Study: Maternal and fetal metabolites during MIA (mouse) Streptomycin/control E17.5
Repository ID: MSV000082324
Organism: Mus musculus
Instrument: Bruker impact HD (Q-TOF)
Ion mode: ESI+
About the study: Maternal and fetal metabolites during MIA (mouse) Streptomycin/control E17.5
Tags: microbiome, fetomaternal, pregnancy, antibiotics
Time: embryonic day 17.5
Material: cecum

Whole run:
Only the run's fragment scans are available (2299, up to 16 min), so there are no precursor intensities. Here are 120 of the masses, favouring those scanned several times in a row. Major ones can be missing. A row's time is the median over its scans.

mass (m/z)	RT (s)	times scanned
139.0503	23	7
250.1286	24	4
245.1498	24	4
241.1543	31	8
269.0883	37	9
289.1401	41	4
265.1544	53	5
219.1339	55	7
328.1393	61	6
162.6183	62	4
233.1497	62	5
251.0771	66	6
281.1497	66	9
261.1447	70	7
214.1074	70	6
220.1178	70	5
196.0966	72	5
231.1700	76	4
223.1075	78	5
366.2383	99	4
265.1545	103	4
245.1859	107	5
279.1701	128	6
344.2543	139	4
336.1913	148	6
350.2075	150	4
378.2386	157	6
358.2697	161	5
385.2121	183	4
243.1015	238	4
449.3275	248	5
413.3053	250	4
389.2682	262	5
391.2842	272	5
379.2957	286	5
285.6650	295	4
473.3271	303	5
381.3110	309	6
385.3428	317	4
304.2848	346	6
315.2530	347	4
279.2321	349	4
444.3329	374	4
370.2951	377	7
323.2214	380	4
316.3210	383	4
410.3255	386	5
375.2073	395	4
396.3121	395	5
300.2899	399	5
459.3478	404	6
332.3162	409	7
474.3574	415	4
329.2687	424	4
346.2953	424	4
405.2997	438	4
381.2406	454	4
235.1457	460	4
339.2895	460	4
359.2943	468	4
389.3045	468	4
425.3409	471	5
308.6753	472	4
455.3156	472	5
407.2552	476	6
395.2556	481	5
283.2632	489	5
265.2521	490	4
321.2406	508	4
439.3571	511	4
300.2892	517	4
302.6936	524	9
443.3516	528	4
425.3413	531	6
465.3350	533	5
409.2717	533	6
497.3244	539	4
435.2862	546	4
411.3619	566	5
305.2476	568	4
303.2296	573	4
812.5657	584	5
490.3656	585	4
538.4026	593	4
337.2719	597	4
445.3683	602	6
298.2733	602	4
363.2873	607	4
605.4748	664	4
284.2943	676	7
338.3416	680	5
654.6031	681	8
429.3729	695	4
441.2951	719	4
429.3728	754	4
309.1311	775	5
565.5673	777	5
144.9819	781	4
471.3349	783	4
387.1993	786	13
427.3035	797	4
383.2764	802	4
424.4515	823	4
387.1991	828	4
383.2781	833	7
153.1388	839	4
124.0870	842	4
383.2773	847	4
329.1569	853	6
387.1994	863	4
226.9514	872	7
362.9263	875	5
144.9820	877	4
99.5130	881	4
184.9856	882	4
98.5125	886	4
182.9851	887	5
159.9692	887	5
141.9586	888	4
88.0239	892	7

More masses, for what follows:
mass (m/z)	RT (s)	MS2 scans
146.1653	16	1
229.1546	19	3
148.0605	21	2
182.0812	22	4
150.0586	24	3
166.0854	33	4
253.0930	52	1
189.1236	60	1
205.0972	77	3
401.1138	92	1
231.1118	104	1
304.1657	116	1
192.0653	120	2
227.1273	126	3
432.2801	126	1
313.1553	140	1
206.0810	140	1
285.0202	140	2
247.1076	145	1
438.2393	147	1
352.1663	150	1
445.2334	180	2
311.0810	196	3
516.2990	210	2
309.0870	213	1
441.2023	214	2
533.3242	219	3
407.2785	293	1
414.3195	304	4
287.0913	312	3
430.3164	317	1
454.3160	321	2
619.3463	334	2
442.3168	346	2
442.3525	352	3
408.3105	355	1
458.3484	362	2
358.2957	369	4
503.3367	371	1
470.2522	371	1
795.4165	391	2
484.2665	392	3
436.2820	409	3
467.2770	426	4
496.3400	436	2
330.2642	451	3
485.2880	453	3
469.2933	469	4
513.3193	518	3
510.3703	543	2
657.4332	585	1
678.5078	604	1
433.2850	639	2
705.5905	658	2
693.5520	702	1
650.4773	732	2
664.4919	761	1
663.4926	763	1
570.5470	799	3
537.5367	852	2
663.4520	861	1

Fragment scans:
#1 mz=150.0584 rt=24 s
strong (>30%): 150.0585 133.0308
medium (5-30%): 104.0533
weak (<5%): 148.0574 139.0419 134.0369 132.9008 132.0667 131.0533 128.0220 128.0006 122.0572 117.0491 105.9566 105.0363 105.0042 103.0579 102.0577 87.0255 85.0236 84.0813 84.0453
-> Likely Methionine, CSCCC(N)C(=O)O (C5H11NO2S, [M+H]+). Class: Carboxylic acids and derivatives.
Candidates for C5H11NO2S [M+H]+, with the chance of each:
  Methionine, CSCCC(N)C(=O)O (0.89)
  other (0.11)
Peak formulas, by exact mass:
  84.0453 C4H6NO+
  104.0533 C4H10NS+ (loss of CH2O2)
  133.0308 C5H9O2S+ (loss of NH3)
  150.0585 precursor

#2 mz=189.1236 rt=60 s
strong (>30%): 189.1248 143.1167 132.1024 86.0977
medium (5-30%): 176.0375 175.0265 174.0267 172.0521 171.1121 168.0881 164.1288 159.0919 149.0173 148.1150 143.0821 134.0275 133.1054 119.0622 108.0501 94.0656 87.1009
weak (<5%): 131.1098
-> [M+H]+ of C8H16N2O3; a weak lead is Gly-Leu, CC(C)CC(NC(=O)CN)C(=O)O or something close to it. Class: Carboxylic acids and derivatives.
Peak formulas, by exact mass:
  86.0977 C5H12N+
  94.0656 C6H8N+
  132.1024 C6H14NO2+ (loss of C2H3NO)
  143.0821 C6H11N2O2+ (loss of C2H6O)
  143.1167 C7H15N2O+ (loss of CH2O2)
  171.1121 C8H15N2O2+ (loss of H2O)
  189.1248 precursor

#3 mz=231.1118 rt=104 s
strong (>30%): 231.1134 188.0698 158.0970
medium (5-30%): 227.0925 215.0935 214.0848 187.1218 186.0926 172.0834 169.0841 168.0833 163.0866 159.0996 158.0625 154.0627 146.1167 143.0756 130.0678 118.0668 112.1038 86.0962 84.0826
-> Likely Tetrahydroharman-3-carboxylic acid, CC1NC(C(=O)O)Cc2c1[nH]c1ccccc21 (C13H14N2O2, [M+H]+). Class: Harmala alkaloids. A better scan would help confirm this.
Candidates for C13H14N2O2 [M+H]+, with the chance of each:
  Tetrahydroharman-3-carboxylic acid, CC1NC(C(=O)O)Cc2c1[nH]c1ccccc21 (0.79)
  other (0.21)
Peak formulas, by exact mass:
  158.0970 C11H12N+ (loss of C2H3NO2)
  163.0866 C9H11N2O+ (loss of C4H4O)
  186.0926 C12H12NO+ (loss of CH3NO)
  187.1218 C12H15N2+ (loss of CO2)
  188.0698 C11H10NO2+ (loss of C2H5N)
  214.0848 C13H12NO2+ (loss of NH3)
  231.1134 precursor

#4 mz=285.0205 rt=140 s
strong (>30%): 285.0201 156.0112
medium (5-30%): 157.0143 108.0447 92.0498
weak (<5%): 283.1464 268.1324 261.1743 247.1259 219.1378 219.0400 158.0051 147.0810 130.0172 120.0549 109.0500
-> [M+H]+ of C10H9ClN4O2S; best candidate, uncertain: Sulfachloropyridazine, Nc1ccc(S(=O)(=O)Nc2ccc(Cl)nn2)cc1. Class: Benzene and substituted derivatives.
Candidates for C10H9ClN4O2S [M+H]+, with the chance of each:
  Sulfachloropyridazine, Nc1ccc(S(=O)(=O)Nc2ccc(Cl)nn2)cc1 (0.61)
  Sulfaclozine, Nc1ccc(S(=O)(=O)Nc2cncc(Cl)n2)cc1 (0.04)
  other (0.35)
Peak formulas, by exact mass:
  92.0498 C6H6N+
  108.0447 C6H6NO+
  156.0112 C6H6NO2S+
  285.0201 precursor

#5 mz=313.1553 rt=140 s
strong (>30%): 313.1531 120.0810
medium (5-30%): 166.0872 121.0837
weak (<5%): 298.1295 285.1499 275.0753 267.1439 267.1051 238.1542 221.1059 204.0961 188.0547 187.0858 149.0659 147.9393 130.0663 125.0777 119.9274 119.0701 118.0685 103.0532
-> Likely Phe-Phe, NC(Cc1ccccc1)C(=O)NC(Cc1ccccc1)C(=O)O or a close isomer (C18H20N2O3, [M+H]+). Class: Carboxylic acids and derivatives.
Peak formulas, by exact mass:
  120.0810 C8H10N+
  166.0872 C9H12NO2+
  313.1531 precursor

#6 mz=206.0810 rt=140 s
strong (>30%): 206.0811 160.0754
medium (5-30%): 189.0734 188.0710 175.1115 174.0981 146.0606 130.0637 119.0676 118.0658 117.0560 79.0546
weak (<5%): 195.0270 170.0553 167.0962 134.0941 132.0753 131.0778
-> Level 3: C11H11NO3 | [M+H]+ | Indolelactic acid or isomer | O=C(O)C(O)Cc1c[nH]c2ccccc12.
Peak formulas, by exact mass:
  118.0658 C8H8N+ (loss of C3H4O3)
  146.0606 C9H8NO+ (loss of C2H4O2)
  160.0754 C10H10NO+ (loss of CH2O2)
  188.0710 C11H10NO2+ (loss of H2O)
  206.0811 precursor

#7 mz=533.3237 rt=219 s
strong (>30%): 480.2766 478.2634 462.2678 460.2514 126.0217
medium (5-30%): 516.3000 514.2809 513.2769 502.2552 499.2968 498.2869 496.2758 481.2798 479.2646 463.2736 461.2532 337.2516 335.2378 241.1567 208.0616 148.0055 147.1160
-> [M+NH4]+ of C26H45NO7S; a weak lead is Taurocholic acid, CC(CCC(=O)NCCS(=O)(=O)O)C1CCC2C3C(O)CC4CC(O)CCC4(C)C3CC(O)C12C or something close to it. Class: Steroids and steroid derivatives.
Peak formulas, by exact mass:
  126.0217 C2H8NO3S+
  147.1160 C11H15+
  148.0055 C4H6NO3S+
  208.0616 C10H10NO4+
  241.1567 C12H21N2O3+
  462.2678 C26H40NO4S+
  480.2766 C26H42NO5S+ (loss of 2 H2O + NH3)
  498.2869 C26H44NO6S+ (loss of H2O + NH3)
  516.3000 C26H46NO7S+ (loss of NH3)

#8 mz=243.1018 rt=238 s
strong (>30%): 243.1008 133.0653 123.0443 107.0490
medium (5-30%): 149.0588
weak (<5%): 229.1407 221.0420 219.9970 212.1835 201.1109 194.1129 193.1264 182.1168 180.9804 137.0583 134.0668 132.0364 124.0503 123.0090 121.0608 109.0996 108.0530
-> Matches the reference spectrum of Equol. Formula C15H14O3, ion [M+H]+, structure c1c(O)ccc2c1OCC(c1ccc(O)cc1)C2. Belongs to Isoflavonoids.
Peak formulas, by exact mass:
  107.0490 C7H7O+ hydroxybenzyl
  123.0443 C7H7O2+
  133.0653 C9H9O+
  149.0588 C9H9O2+ (piece *C1COc2cc(O)ccc2C1)
  243.1008 precursor

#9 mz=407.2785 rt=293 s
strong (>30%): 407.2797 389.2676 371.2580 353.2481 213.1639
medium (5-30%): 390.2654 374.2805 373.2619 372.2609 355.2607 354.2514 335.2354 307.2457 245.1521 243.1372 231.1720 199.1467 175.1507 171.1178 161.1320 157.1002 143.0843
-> Likely 3-alpha-7-beta-12-keto, CC(CCC(=O)O)C1CCC2C3C(O)CC4CC(O)CCC4(C)C3CC(=O)C12C or a close isomer (C24H38O5, [M+H]+). Class: Steroids and steroid derivatives.
Candidates for C24H38O5 [M+H]+, with the chance of each:
  3-alpha-7-beta-12-keto, CC(CCC(=O)O)C1CCC2C3C(O)CC4CC(O)CCC4(C)C3CC(=O)C12C (0.12)
  CC(CCC(=O)O)C1CCC2C3C(=O)CC4CC(O)CCC4(C)C3C(O)CC12C (0.09)
  3alpha,12beta-Dihydroxy-11-oxo-5beta-cholan-24-oic Acid, CC(CCC(=O)O)C1CCC2C3CCC4CC(O)CCC4(C)C3C(=O)C(O)C12C (0.08)
  CC(CCC(=O)O)C1CC(=O)C2C3CCC4CC(O)CCC4(C)C3CC(O)C12C (0.03)
  other (0.68)
Peak formulas, by exact mass:
  143.0843 C11H11+
  157.1002 C12H13+
  161.1320 C12H17+
  171.1178 C13H15+
  199.1467 C15H19+
  213.1639 C16H21+
  245.1521 C16H21O2+
  307.2457 C16H35O5+
  335.2354 C24H31O+
  353.2481 C24H33O2+ (loss of 3 H2O)
  371.2580 C24H35O3+ (loss of 2 H2O)
  389.2676 C24H37O4+ (loss of H2O)
  407.2797 precursor

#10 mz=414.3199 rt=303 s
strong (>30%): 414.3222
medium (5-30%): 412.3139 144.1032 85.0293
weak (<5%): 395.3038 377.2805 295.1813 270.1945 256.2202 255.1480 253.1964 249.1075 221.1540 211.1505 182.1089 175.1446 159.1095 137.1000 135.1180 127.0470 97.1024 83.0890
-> Level 3: CAR 16:1;O | C23H43NO5 | [M+H]+. Only the carbons, unsaturation and extra oxygens of the chain are known.
Peak formulas, by exact mass:
  85.0293 C4H5O2+
  97.1024 C7H13+
  135.1180 C10H15+
  144.1032 C7H14NO2+
  221.1540 C14H21O2+
  414.3222 precursor

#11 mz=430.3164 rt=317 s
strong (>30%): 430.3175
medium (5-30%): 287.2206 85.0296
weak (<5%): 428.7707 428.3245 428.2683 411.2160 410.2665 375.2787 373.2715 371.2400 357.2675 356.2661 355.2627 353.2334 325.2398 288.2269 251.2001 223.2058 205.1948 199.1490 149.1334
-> acylcarnitine; CAR 16:1;O2; C23H43NO6; [M+H]+. Only the carbons, unsaturation and extra oxygens of the chain are known.
Peak formulas, by exact mass:
  85.0296 C4H5O2+
  149.1334 C11H17+
  199.1490 C15H19+
  205.1948 C15H25+
  223.2058 C15H27O+
  251.2001 C16H27O2+
  287.2206 C16H31O4+
  353.2334 C20H33O5+
  371.2400 C20H35O6+ (loss of C3H9N)
  430.3175 precursor

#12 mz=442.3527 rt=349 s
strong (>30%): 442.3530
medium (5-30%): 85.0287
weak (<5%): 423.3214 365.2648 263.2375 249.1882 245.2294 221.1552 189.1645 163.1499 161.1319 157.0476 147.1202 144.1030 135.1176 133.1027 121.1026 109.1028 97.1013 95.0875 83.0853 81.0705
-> CAR 18:1;O, C25H47NO5, [M+H]+; acylcarnitine by its class-specific fragments.
Peak formulas, by exact mass:
  81.0705 C6H9+
  83.0853 C6H11+
  85.0287 C4H5O2+
  97.1013 C7H13+
  144.1030 C7H14NO2+
  161.1319 C12H17+
  189.1645 C14H21+
  221.1552 C14H21O2+
  263.2375 C18H31O+
  442.3530 precursor

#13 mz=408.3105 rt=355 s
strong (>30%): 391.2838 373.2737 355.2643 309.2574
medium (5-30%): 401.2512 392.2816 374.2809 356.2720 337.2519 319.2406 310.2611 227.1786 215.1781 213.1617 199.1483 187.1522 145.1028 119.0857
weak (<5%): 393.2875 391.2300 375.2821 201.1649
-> [M+NH4]+ of C24H38O4. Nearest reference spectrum 12-Ketolithocholic acid, C12(C)C(=O)CC3C(CCC4CC(O)CCC43C)C1CCC2C(C)CCC(=O)O; the fit is partial, so an isomer is as likely.
Peak formulas, by exact mass:
  309.2574 C23H33+
  337.2519 C24H33O+
  355.2643 C24H35O2+ (loss of 2 H2O + NH3)
  373.2737 C24H37O3+ (loss of H2O + NH3)
  391.2838 C24H39O4+ (loss of NH3)

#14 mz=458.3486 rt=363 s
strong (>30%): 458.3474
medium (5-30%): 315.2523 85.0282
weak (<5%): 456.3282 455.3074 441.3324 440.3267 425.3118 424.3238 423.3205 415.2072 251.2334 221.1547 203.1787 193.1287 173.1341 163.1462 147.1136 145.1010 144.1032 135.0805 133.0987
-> Fragments are those of a acylcarnitine. Mass fits CAR 18:1;O2, C25H47NO6, as [M+H]+.
Peak formulas, by exact mass:
  85.0282 C4H5O2+
  135.0805 C9H11O+
  144.1032 C7H14NO2+
  145.1010 C11H13+
  203.1787 C15H23+
  221.1547 C14H21O2+
  315.2523 C18H35O4+
  458.3474 precursor

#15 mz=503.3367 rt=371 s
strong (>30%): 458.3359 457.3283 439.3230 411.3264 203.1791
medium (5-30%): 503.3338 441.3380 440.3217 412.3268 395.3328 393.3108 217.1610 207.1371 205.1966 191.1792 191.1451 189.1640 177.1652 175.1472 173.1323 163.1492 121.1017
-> Likely Medicagenic acid, CC1(C)CCC2(C(=O)O)CCC3(C)C(=CCC4C5(C)CC(O)C(O)C(C)(C(=O)O)C5CCC43C)C2C1 or a close isomer (C30H46O6, [M+H]+).
Candidates for C30H46O6 [M+H]+, with the chance of each:
  Medicagenic acid, CC1(C)CCC2(C(=O)O)CCC3(C)C(=CCC4C5(C)CC(O)C(O)C(C)(C(=O)O)C5CCC43C)C2C1 (0.46)
  CC1CCC2(C(=O)O)CCC3(C(=O)O)C(=CCC4C5(C)CC(O)C(O)C(C)(C)C5CCC43C)C2C1C (0.05)
  CC1CCC2(C(=O)O)CCC3(C)C(=CCC4C5(C)CC(O)C(O)C(C)(C(=O)O)C5CCC43C)C2C1C (in silico) (0.03)
  other (0.46)
Peak formulas, by exact mass:
  121.1017 C9H13+
  163.1492 C12H19+
  173.1323 C13H17+
  175.1472 C13H19+
  177.1652 C13H21+
  189.1640 C14H21+
  191.1792 C14H23+
  203.1791 C15H23+
  205.1966 C15H25+
  207.1371 C13H19O2+
  395.3328 C28H43O+
  411.3264 C28H43O2+ (loss of C2H4O4)
  439.3230 C29H43O3+ (loss of CH2O2 + H2O)
  441.3380 C29H45O3+ (loss of CH2O3)
  457.3283 C29H45O4+ (loss of CH2O2)
  503.3338 precursor

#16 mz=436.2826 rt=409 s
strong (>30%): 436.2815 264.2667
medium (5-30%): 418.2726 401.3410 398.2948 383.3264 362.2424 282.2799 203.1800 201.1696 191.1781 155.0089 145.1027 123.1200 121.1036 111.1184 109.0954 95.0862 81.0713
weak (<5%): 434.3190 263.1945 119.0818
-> Tentatively the lipid LPE O-16:2 (C21H42NO6P, [M+H]+).

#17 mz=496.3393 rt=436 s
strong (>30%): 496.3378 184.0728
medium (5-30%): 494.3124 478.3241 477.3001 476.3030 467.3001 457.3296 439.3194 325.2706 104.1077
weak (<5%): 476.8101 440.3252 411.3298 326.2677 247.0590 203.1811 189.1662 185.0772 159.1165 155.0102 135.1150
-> Level 3: LPC 16:0 | C24H50NO7P | [M+H]+.
Peak formulas, by exact mass:
  104.1077 C5H14NO+
  155.0102 C3H8O5P+
  159.1165 C12H15+
  184.0728 C5H15NO4P+
  203.1811 C15H23+
  326.2677 C19H36NO3+
  439.3194 C22H48O6P+ (loss of C2H3NO)
  457.3296 C22H50O7P+ (loss of C2HN)
  496.3378 precursor

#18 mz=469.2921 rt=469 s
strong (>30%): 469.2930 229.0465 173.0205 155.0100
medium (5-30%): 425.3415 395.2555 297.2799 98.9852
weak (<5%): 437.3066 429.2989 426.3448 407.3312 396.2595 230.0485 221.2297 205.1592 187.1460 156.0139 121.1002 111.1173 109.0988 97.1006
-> Lipid LPG O-16:1 (C22H45O8P, [M+H]+); chains and positions are not fixed.
Peak formulas, by exact mass:
  98.9852 H4O4P+
  155.0100 C3H8O5P+
  173.0205 C3H10O6P+
  229.0465 C6H14O7P+
  297.2799 C19H37O2+
  395.2555 C19H40O6P+ (loss of C3H6O2)
  469.2930 precursor

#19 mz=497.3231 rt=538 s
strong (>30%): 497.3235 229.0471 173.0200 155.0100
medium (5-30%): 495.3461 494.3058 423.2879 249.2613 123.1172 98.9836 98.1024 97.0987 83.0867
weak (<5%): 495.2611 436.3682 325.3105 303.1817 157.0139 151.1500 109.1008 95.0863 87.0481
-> Likely the lipid LPG O-18:1 (C24H49O8P, [M+H]+).
Peak formulas, by exact mass:
  83.0867 C6H11+
  95.0863 C7H11+
  98.9836 H4O4P+
  109.1008 C8H13+
  123.1172 C9H15+
  155.0100 C3H8O5P+
  173.0200 C3H10O6P+
  229.0471 C6H14O7P+
  325.3105 C21H41O2+
  423.2879 C21H44O6P+ (loss of C3H6O2)
  497.3235 precursor

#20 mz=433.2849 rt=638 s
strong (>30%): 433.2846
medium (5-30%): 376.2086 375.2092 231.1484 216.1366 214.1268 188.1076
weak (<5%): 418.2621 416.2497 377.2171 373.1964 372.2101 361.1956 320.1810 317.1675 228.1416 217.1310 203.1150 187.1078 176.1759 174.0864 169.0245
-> Likely CCOc1ccc2c(c1)C(C)=CC(C)(C)N2c1cc(OCC)cc2c1NC(C)(C)C=C2C (C28H36N2O2, [M+H]+).

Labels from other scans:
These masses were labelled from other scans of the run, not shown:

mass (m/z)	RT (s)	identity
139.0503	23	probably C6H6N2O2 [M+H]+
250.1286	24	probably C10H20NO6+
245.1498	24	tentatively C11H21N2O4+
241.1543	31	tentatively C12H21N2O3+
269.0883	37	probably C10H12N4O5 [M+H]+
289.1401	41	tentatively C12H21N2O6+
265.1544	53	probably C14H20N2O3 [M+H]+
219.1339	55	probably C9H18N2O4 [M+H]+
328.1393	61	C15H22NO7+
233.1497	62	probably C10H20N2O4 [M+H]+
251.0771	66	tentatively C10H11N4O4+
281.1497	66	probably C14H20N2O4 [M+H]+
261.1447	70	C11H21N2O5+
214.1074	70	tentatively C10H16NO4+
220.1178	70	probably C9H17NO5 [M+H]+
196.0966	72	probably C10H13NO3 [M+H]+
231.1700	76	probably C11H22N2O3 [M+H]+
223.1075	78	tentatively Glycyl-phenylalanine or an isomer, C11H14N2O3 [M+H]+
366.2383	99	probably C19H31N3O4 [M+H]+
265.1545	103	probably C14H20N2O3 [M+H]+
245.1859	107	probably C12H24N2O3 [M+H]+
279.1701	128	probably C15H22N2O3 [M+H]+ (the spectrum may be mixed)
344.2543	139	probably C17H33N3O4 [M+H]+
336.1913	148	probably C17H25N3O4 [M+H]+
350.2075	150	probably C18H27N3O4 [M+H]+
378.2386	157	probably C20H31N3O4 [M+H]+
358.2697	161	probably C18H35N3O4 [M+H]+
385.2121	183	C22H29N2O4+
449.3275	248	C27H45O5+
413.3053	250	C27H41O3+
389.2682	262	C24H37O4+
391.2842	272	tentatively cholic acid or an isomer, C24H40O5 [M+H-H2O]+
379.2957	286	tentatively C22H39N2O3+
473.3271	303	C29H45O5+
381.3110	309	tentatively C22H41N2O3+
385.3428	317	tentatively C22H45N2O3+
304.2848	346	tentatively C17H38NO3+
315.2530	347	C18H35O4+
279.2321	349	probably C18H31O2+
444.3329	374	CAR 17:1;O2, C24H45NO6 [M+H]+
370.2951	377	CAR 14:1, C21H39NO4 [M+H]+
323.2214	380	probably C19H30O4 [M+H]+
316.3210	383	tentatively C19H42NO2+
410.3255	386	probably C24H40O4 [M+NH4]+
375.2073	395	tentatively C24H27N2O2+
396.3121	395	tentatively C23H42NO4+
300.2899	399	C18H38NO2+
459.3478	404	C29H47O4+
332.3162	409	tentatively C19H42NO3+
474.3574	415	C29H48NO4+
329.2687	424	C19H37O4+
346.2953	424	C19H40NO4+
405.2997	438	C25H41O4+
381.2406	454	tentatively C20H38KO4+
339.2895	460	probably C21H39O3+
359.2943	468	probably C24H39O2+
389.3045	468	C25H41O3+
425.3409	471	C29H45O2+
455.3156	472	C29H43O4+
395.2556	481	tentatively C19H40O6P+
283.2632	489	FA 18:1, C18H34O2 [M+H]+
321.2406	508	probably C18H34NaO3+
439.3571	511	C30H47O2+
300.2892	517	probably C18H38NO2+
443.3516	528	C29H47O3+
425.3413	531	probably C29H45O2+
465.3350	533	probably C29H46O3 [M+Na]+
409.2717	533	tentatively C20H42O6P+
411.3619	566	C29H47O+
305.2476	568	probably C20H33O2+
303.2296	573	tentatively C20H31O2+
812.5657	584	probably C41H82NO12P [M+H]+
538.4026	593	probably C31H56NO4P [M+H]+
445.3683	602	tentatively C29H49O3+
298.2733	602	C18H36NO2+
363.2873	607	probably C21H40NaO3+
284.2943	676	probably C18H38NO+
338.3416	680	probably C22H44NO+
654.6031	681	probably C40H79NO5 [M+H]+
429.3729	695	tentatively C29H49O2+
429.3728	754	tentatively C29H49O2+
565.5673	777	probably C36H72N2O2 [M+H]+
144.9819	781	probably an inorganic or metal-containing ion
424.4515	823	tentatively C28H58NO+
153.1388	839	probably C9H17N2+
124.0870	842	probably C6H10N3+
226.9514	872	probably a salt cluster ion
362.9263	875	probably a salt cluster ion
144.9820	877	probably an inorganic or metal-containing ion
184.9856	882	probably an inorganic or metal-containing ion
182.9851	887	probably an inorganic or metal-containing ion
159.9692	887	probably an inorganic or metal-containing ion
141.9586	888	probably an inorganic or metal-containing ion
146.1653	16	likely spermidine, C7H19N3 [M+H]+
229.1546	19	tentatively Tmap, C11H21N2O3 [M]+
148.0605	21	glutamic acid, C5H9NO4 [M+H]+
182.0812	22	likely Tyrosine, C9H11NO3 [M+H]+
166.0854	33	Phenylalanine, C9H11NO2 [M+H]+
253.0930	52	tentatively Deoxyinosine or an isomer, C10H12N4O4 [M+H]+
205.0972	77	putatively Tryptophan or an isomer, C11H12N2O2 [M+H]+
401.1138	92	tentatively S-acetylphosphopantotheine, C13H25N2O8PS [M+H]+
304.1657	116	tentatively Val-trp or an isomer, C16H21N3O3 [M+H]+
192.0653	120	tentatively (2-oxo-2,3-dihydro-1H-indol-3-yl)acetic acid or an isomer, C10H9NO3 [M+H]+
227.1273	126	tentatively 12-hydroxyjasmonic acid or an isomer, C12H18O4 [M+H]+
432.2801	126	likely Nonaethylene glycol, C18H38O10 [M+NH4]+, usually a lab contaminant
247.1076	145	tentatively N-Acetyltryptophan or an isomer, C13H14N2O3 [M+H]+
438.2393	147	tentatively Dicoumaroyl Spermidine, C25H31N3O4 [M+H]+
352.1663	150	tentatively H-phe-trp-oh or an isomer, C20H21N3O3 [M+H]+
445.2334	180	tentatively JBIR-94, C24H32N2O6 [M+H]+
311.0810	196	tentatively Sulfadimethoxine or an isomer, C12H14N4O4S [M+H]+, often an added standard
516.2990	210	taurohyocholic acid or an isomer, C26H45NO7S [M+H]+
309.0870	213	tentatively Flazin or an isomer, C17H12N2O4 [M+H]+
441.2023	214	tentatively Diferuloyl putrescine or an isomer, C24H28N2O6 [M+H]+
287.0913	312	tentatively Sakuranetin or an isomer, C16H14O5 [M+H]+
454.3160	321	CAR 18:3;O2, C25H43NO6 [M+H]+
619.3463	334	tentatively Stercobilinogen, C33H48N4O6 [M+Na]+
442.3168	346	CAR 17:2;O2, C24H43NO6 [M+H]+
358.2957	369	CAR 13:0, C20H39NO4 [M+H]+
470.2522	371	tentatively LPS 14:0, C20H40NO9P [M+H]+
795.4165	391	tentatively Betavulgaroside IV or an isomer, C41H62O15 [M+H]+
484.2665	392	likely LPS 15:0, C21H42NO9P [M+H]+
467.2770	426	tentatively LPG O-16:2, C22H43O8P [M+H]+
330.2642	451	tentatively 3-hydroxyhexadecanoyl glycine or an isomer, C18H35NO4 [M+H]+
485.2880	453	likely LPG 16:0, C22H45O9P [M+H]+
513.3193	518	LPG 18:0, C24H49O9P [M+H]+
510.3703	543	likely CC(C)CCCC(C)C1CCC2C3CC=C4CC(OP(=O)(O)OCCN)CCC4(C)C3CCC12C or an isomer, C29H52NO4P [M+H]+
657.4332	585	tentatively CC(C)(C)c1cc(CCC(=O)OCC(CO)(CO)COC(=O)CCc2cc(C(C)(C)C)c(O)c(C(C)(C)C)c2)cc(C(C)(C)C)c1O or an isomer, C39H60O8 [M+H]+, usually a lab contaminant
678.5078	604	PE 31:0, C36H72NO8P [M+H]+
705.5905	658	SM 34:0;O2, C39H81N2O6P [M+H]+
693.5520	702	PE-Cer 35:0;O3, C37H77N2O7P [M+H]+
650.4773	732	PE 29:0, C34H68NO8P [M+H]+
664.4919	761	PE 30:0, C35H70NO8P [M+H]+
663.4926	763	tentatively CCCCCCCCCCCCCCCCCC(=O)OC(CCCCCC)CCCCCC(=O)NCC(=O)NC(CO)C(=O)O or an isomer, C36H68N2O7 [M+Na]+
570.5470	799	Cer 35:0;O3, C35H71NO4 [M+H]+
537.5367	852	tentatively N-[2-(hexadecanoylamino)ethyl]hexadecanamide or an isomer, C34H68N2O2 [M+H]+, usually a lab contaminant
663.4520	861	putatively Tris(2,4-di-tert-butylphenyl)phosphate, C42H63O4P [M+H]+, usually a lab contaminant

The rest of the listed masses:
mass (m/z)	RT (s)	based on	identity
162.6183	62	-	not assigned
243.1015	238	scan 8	putatively Equol, C15H14O3 [M+H]+
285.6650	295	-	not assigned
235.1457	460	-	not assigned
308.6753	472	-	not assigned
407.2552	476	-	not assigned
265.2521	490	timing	probably [M+H-H2O]+ of the molecule that gives 283.2632 (FA 18:1)
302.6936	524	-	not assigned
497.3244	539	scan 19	likely LPG O-18:1, C24H49O8P [M+H]+
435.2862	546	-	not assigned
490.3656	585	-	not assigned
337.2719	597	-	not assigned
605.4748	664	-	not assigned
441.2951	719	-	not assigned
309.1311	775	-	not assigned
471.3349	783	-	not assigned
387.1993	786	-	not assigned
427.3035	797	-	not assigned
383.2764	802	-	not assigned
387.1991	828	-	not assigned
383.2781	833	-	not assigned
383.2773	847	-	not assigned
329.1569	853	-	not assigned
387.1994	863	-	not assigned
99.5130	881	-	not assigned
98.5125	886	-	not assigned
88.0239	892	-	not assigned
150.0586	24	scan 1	likely Methionine, C5H11NO2S [M+H]+
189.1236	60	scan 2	tentatively Gly-Leu or an isomer, C8H16N2O3 [M+H]+
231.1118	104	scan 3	likely Tetrahydroharman-3-carboxylic acid, C13H14N2O2 [M+H]+
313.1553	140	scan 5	likely Phe-Phe or an isomer, C18H20N2O3 [M+H]+
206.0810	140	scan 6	tentatively Indolelactic acid or an isomer, C11H11NO3 [M+H]+
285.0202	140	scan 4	tentatively Sulfachloropyridazine, C10H9ClN4O2S [M+H]+, often an added standard
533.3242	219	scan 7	tentatively Taurocholic acid or an isomer, C26H45NO7S [M+NH4]+
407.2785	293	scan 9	likely 3-alpha-7-beta-12-keto or an isomer, C24H38O5 [M+H]+
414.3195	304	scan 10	CAR 16:1;O, C23H43NO5 [M+H]+
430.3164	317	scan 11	CAR 16:1;O2, C23H43NO6 [M+H]+
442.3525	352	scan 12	CAR 18:1;O, C25H47NO5 [M+H]+
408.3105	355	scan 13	tentatively 12-Ketolithocholic acid or an isomer, C24H38O4 [M+NH4]+
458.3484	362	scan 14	CAR 18:1;O2, C25H47NO6 [M+H]+
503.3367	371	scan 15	likely Medicagenic acid or an isomer, C30H46O6 [M+H]+
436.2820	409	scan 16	tentatively LPE O-16:2, C21H42NO6P [M+H]+
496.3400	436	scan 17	LPC 16:0, C24H50NO7P [M+H]+
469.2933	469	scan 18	LPG O-16:1, C22H45O8P [M+H]+
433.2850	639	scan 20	likely CCOc1ccc2c(c1)C(C)=CC(C)(C)N2c1cc(OCC)cc2c1NC(C)(C)C=C2C, C28H36N2O2 [M+H]+, usually a lab contaminant

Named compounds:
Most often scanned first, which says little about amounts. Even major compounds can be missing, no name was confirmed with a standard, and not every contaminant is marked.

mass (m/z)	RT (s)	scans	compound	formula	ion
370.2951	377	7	CAR 14:1	C21H39NO4	[M+H]+
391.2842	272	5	tentatively cholic acid or an isomer	C24H40O5	[M+H-H2O]+
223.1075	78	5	tentatively Glycyl-phenylalanine or an isomer	C11H14N2O3	[M+H]+
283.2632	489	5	FA 18:1	C18H34O2	[M+H]+
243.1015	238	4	putatively Equol	C15H14O3	[M+H]+
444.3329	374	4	CAR 17:1;O2	C24H45NO6	[M+H]+
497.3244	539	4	likely LPG O-18:1	C24H49O8P	[M+H]+
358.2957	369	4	CAR 13:0	C20H39NO4	[M+H]+
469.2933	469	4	LPG O-16:1	C22H45O8P	[M+H]+
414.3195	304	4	CAR 16:1;O	C23H43NO5	[M+H]+
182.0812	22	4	likely Tyrosine	C9H11NO3	[M+H]+
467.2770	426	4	tentatively LPG O-16:2	C22H43O8P	[M+H]+
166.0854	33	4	Phenylalanine	C9H11NO2	[M+H]+
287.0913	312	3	tentatively Sakuranetin or an isomer	C16H14O5	[M+H]+
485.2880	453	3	likely LPG 16:0	C22H45O9P	[M+H]+
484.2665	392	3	likely LPS 15:0	C21H42NO9P	[M+H]+
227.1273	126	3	tentatively 12-hydroxyjasmonic acid or an isomer	C12H18O4	[M+H]+
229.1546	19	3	tentatively Tmap	C11H21N2O3	[M]+
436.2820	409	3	tentatively LPE O-16:2	C21H42NO6P	[M+H]+
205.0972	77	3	putatively Tryptophan or an isomer	C11H12N2O2	[M+H]+
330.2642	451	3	tentatively 3-hydroxyhexadecanoyl glycine or an isomer	C18H35NO4	[M+H]+
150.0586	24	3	likely Methionine	C5H11NO2S	[M+H]+
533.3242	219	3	tentatively Taurocholic acid or an isomer	C26H45NO7S	[M+NH4]+
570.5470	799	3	Cer 35:0;O3	C35H71NO4	[M+H]+
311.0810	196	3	tentatively Sulfadimethoxine or an isomer, often an added standard	C12H14N4O4S	[M+H]+
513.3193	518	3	LPG 18:0	C24H49O9P	[M+H]+
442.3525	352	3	CAR 18:1;O	C25H47NO5	[M+H]+
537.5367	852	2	tentatively N-[2-(hexadecanoylamino)ethyl]hexadecanamide or an isomer, usually a lab contaminant	C34H68N2O2	[M+H]+
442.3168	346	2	CAR 17:2;O2	C24H43NO6	[M+H]+
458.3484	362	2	CAR 18:1;O2	C25H47NO6	[M+H]+
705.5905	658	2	SM 34:0;O2	C39H81N2O6P	[M+H]+
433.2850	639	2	likely CCOc1ccc2c(c1)C(C)=CC(C)(C)N2c1cc(OCC)cc2c1NC(C)(C)C=C2C, usually a lab contaminant	C28H36N2O2	[M+H]+
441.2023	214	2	tentatively Diferuloyl putrescine or an isomer	C24H28N2O6	[M+H]+
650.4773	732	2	PE 29:0	C34H68NO8P	[M+H]+
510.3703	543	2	likely CC(C)CCCC(C)C1CCC2C3CC=C4CC(OP(=O)(O)OCCN)CCC4(C)C3CCC12C or an isomer	C29H52NO4P	[M+H]+
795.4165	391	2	tentatively Betavulgaroside IV or an isomer	C41H62O15	[M+H]+
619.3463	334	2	tentatively Stercobilinogen	C33H48N4O6	[M+Na]+
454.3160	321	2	CAR 18:3;O2	C25H43NO6	[M+H]+
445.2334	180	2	tentatively JBIR-94	C24H32N2O6	[M+H]+
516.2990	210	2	taurohyocholic acid or an isomer	C26H45NO7S	[M+H]+
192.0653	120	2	tentatively (2-oxo-2,3-dihydro-1H-indol-3-yl)acetic acid or an isomer	C10H9NO3	[M+H]+
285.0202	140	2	tentatively Sulfachloropyridazine, often an added standard	C10H9ClN4O2S	[M+H]+
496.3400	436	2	LPC 16:0	C24H50NO7P	[M+H]+
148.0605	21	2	glutamic acid	C5H9NO4	[M+H]+
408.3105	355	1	tentatively 12-Ketolithocholic acid or an isomer	C24H38O4	[M+NH4]+
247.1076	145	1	tentatively N-Acetyltryptophan or an isomer	C13H14N2O3	[M+H]+
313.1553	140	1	likely Phe-Phe or an isomer	C18H20N2O3	[M+H]+
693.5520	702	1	PE-Cer 35:0;O3	C37H77N2O7P	[M+H]+
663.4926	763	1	tentatively CCCCCCCCCCCCCCCCCC(=O)OC(CCCCCC)CCCCCC(=O)NCC(=O)NC(CO)C(=O)O or an isomer	C36H68N2O7	[M+Na]+
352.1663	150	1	tentatively H-phe-trp-oh or an isomer	C20H21N3O3	[M+H]+
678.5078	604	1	PE 31:0	C36H72NO8P	[M+H]+
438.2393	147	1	tentatively Dicoumaroyl Spermidine	C25H31N3O4	[M+H]+
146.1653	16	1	likely spermidine	C7H19N3	[M+H]+
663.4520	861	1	putatively Tris(2,4-di-tert-butylphenyl)phosphate, usually a lab contaminant	C42H63O4P	[M+H]+
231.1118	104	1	likely Tetrahydroharman-3-carboxylic acid	C13H14N2O2	[M+H]+
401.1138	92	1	tentatively S-acetylphosphopantotheine	C13H25N2O8PS	[M+H]+
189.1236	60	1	tentatively Gly-Leu or an isomer	C8H16N2O3	[M+H]+
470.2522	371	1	tentatively LPS 14:0	C20H40NO9P	[M+H]+
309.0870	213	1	tentatively Flazin or an isomer	C17H12N2O4	[M+H]+
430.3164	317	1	CAR 16:1;O2	C23H43NO6	[M+H]+
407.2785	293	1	likely 3-alpha-7-beta-12-keto or an isomer	C24H38O5	[M+H]+
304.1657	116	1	tentatively Val-trp or an isomer	C16H21N3O3	[M+H]+
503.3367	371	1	likely Medicagenic acid or an isomer	C30H46O6	[M+H]+
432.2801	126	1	likely Nonaethylene glycol, usually a lab contaminant	C18H38O10	[M+NH4]+
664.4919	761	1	PE 30:0	C35H70NO8P	[M+H]+
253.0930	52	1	tentatively Deoxyinosine or an isomer	C10H12N4O4	[M+H]+
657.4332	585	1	tentatively CC(C)(C)c1cc(CCC(=O)OCC(CO)(CO)COC(=O)CCc2cc(C(C)(C)C)c(O)c(C(C)(C)C)c2)cc(C(C)(C)C)c1O or an isomer, usually a lab contaminant	C39H60O8	[M+H]+
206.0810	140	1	tentatively Indolelactic acid or an isomer	C11H11NO3	[M+H]+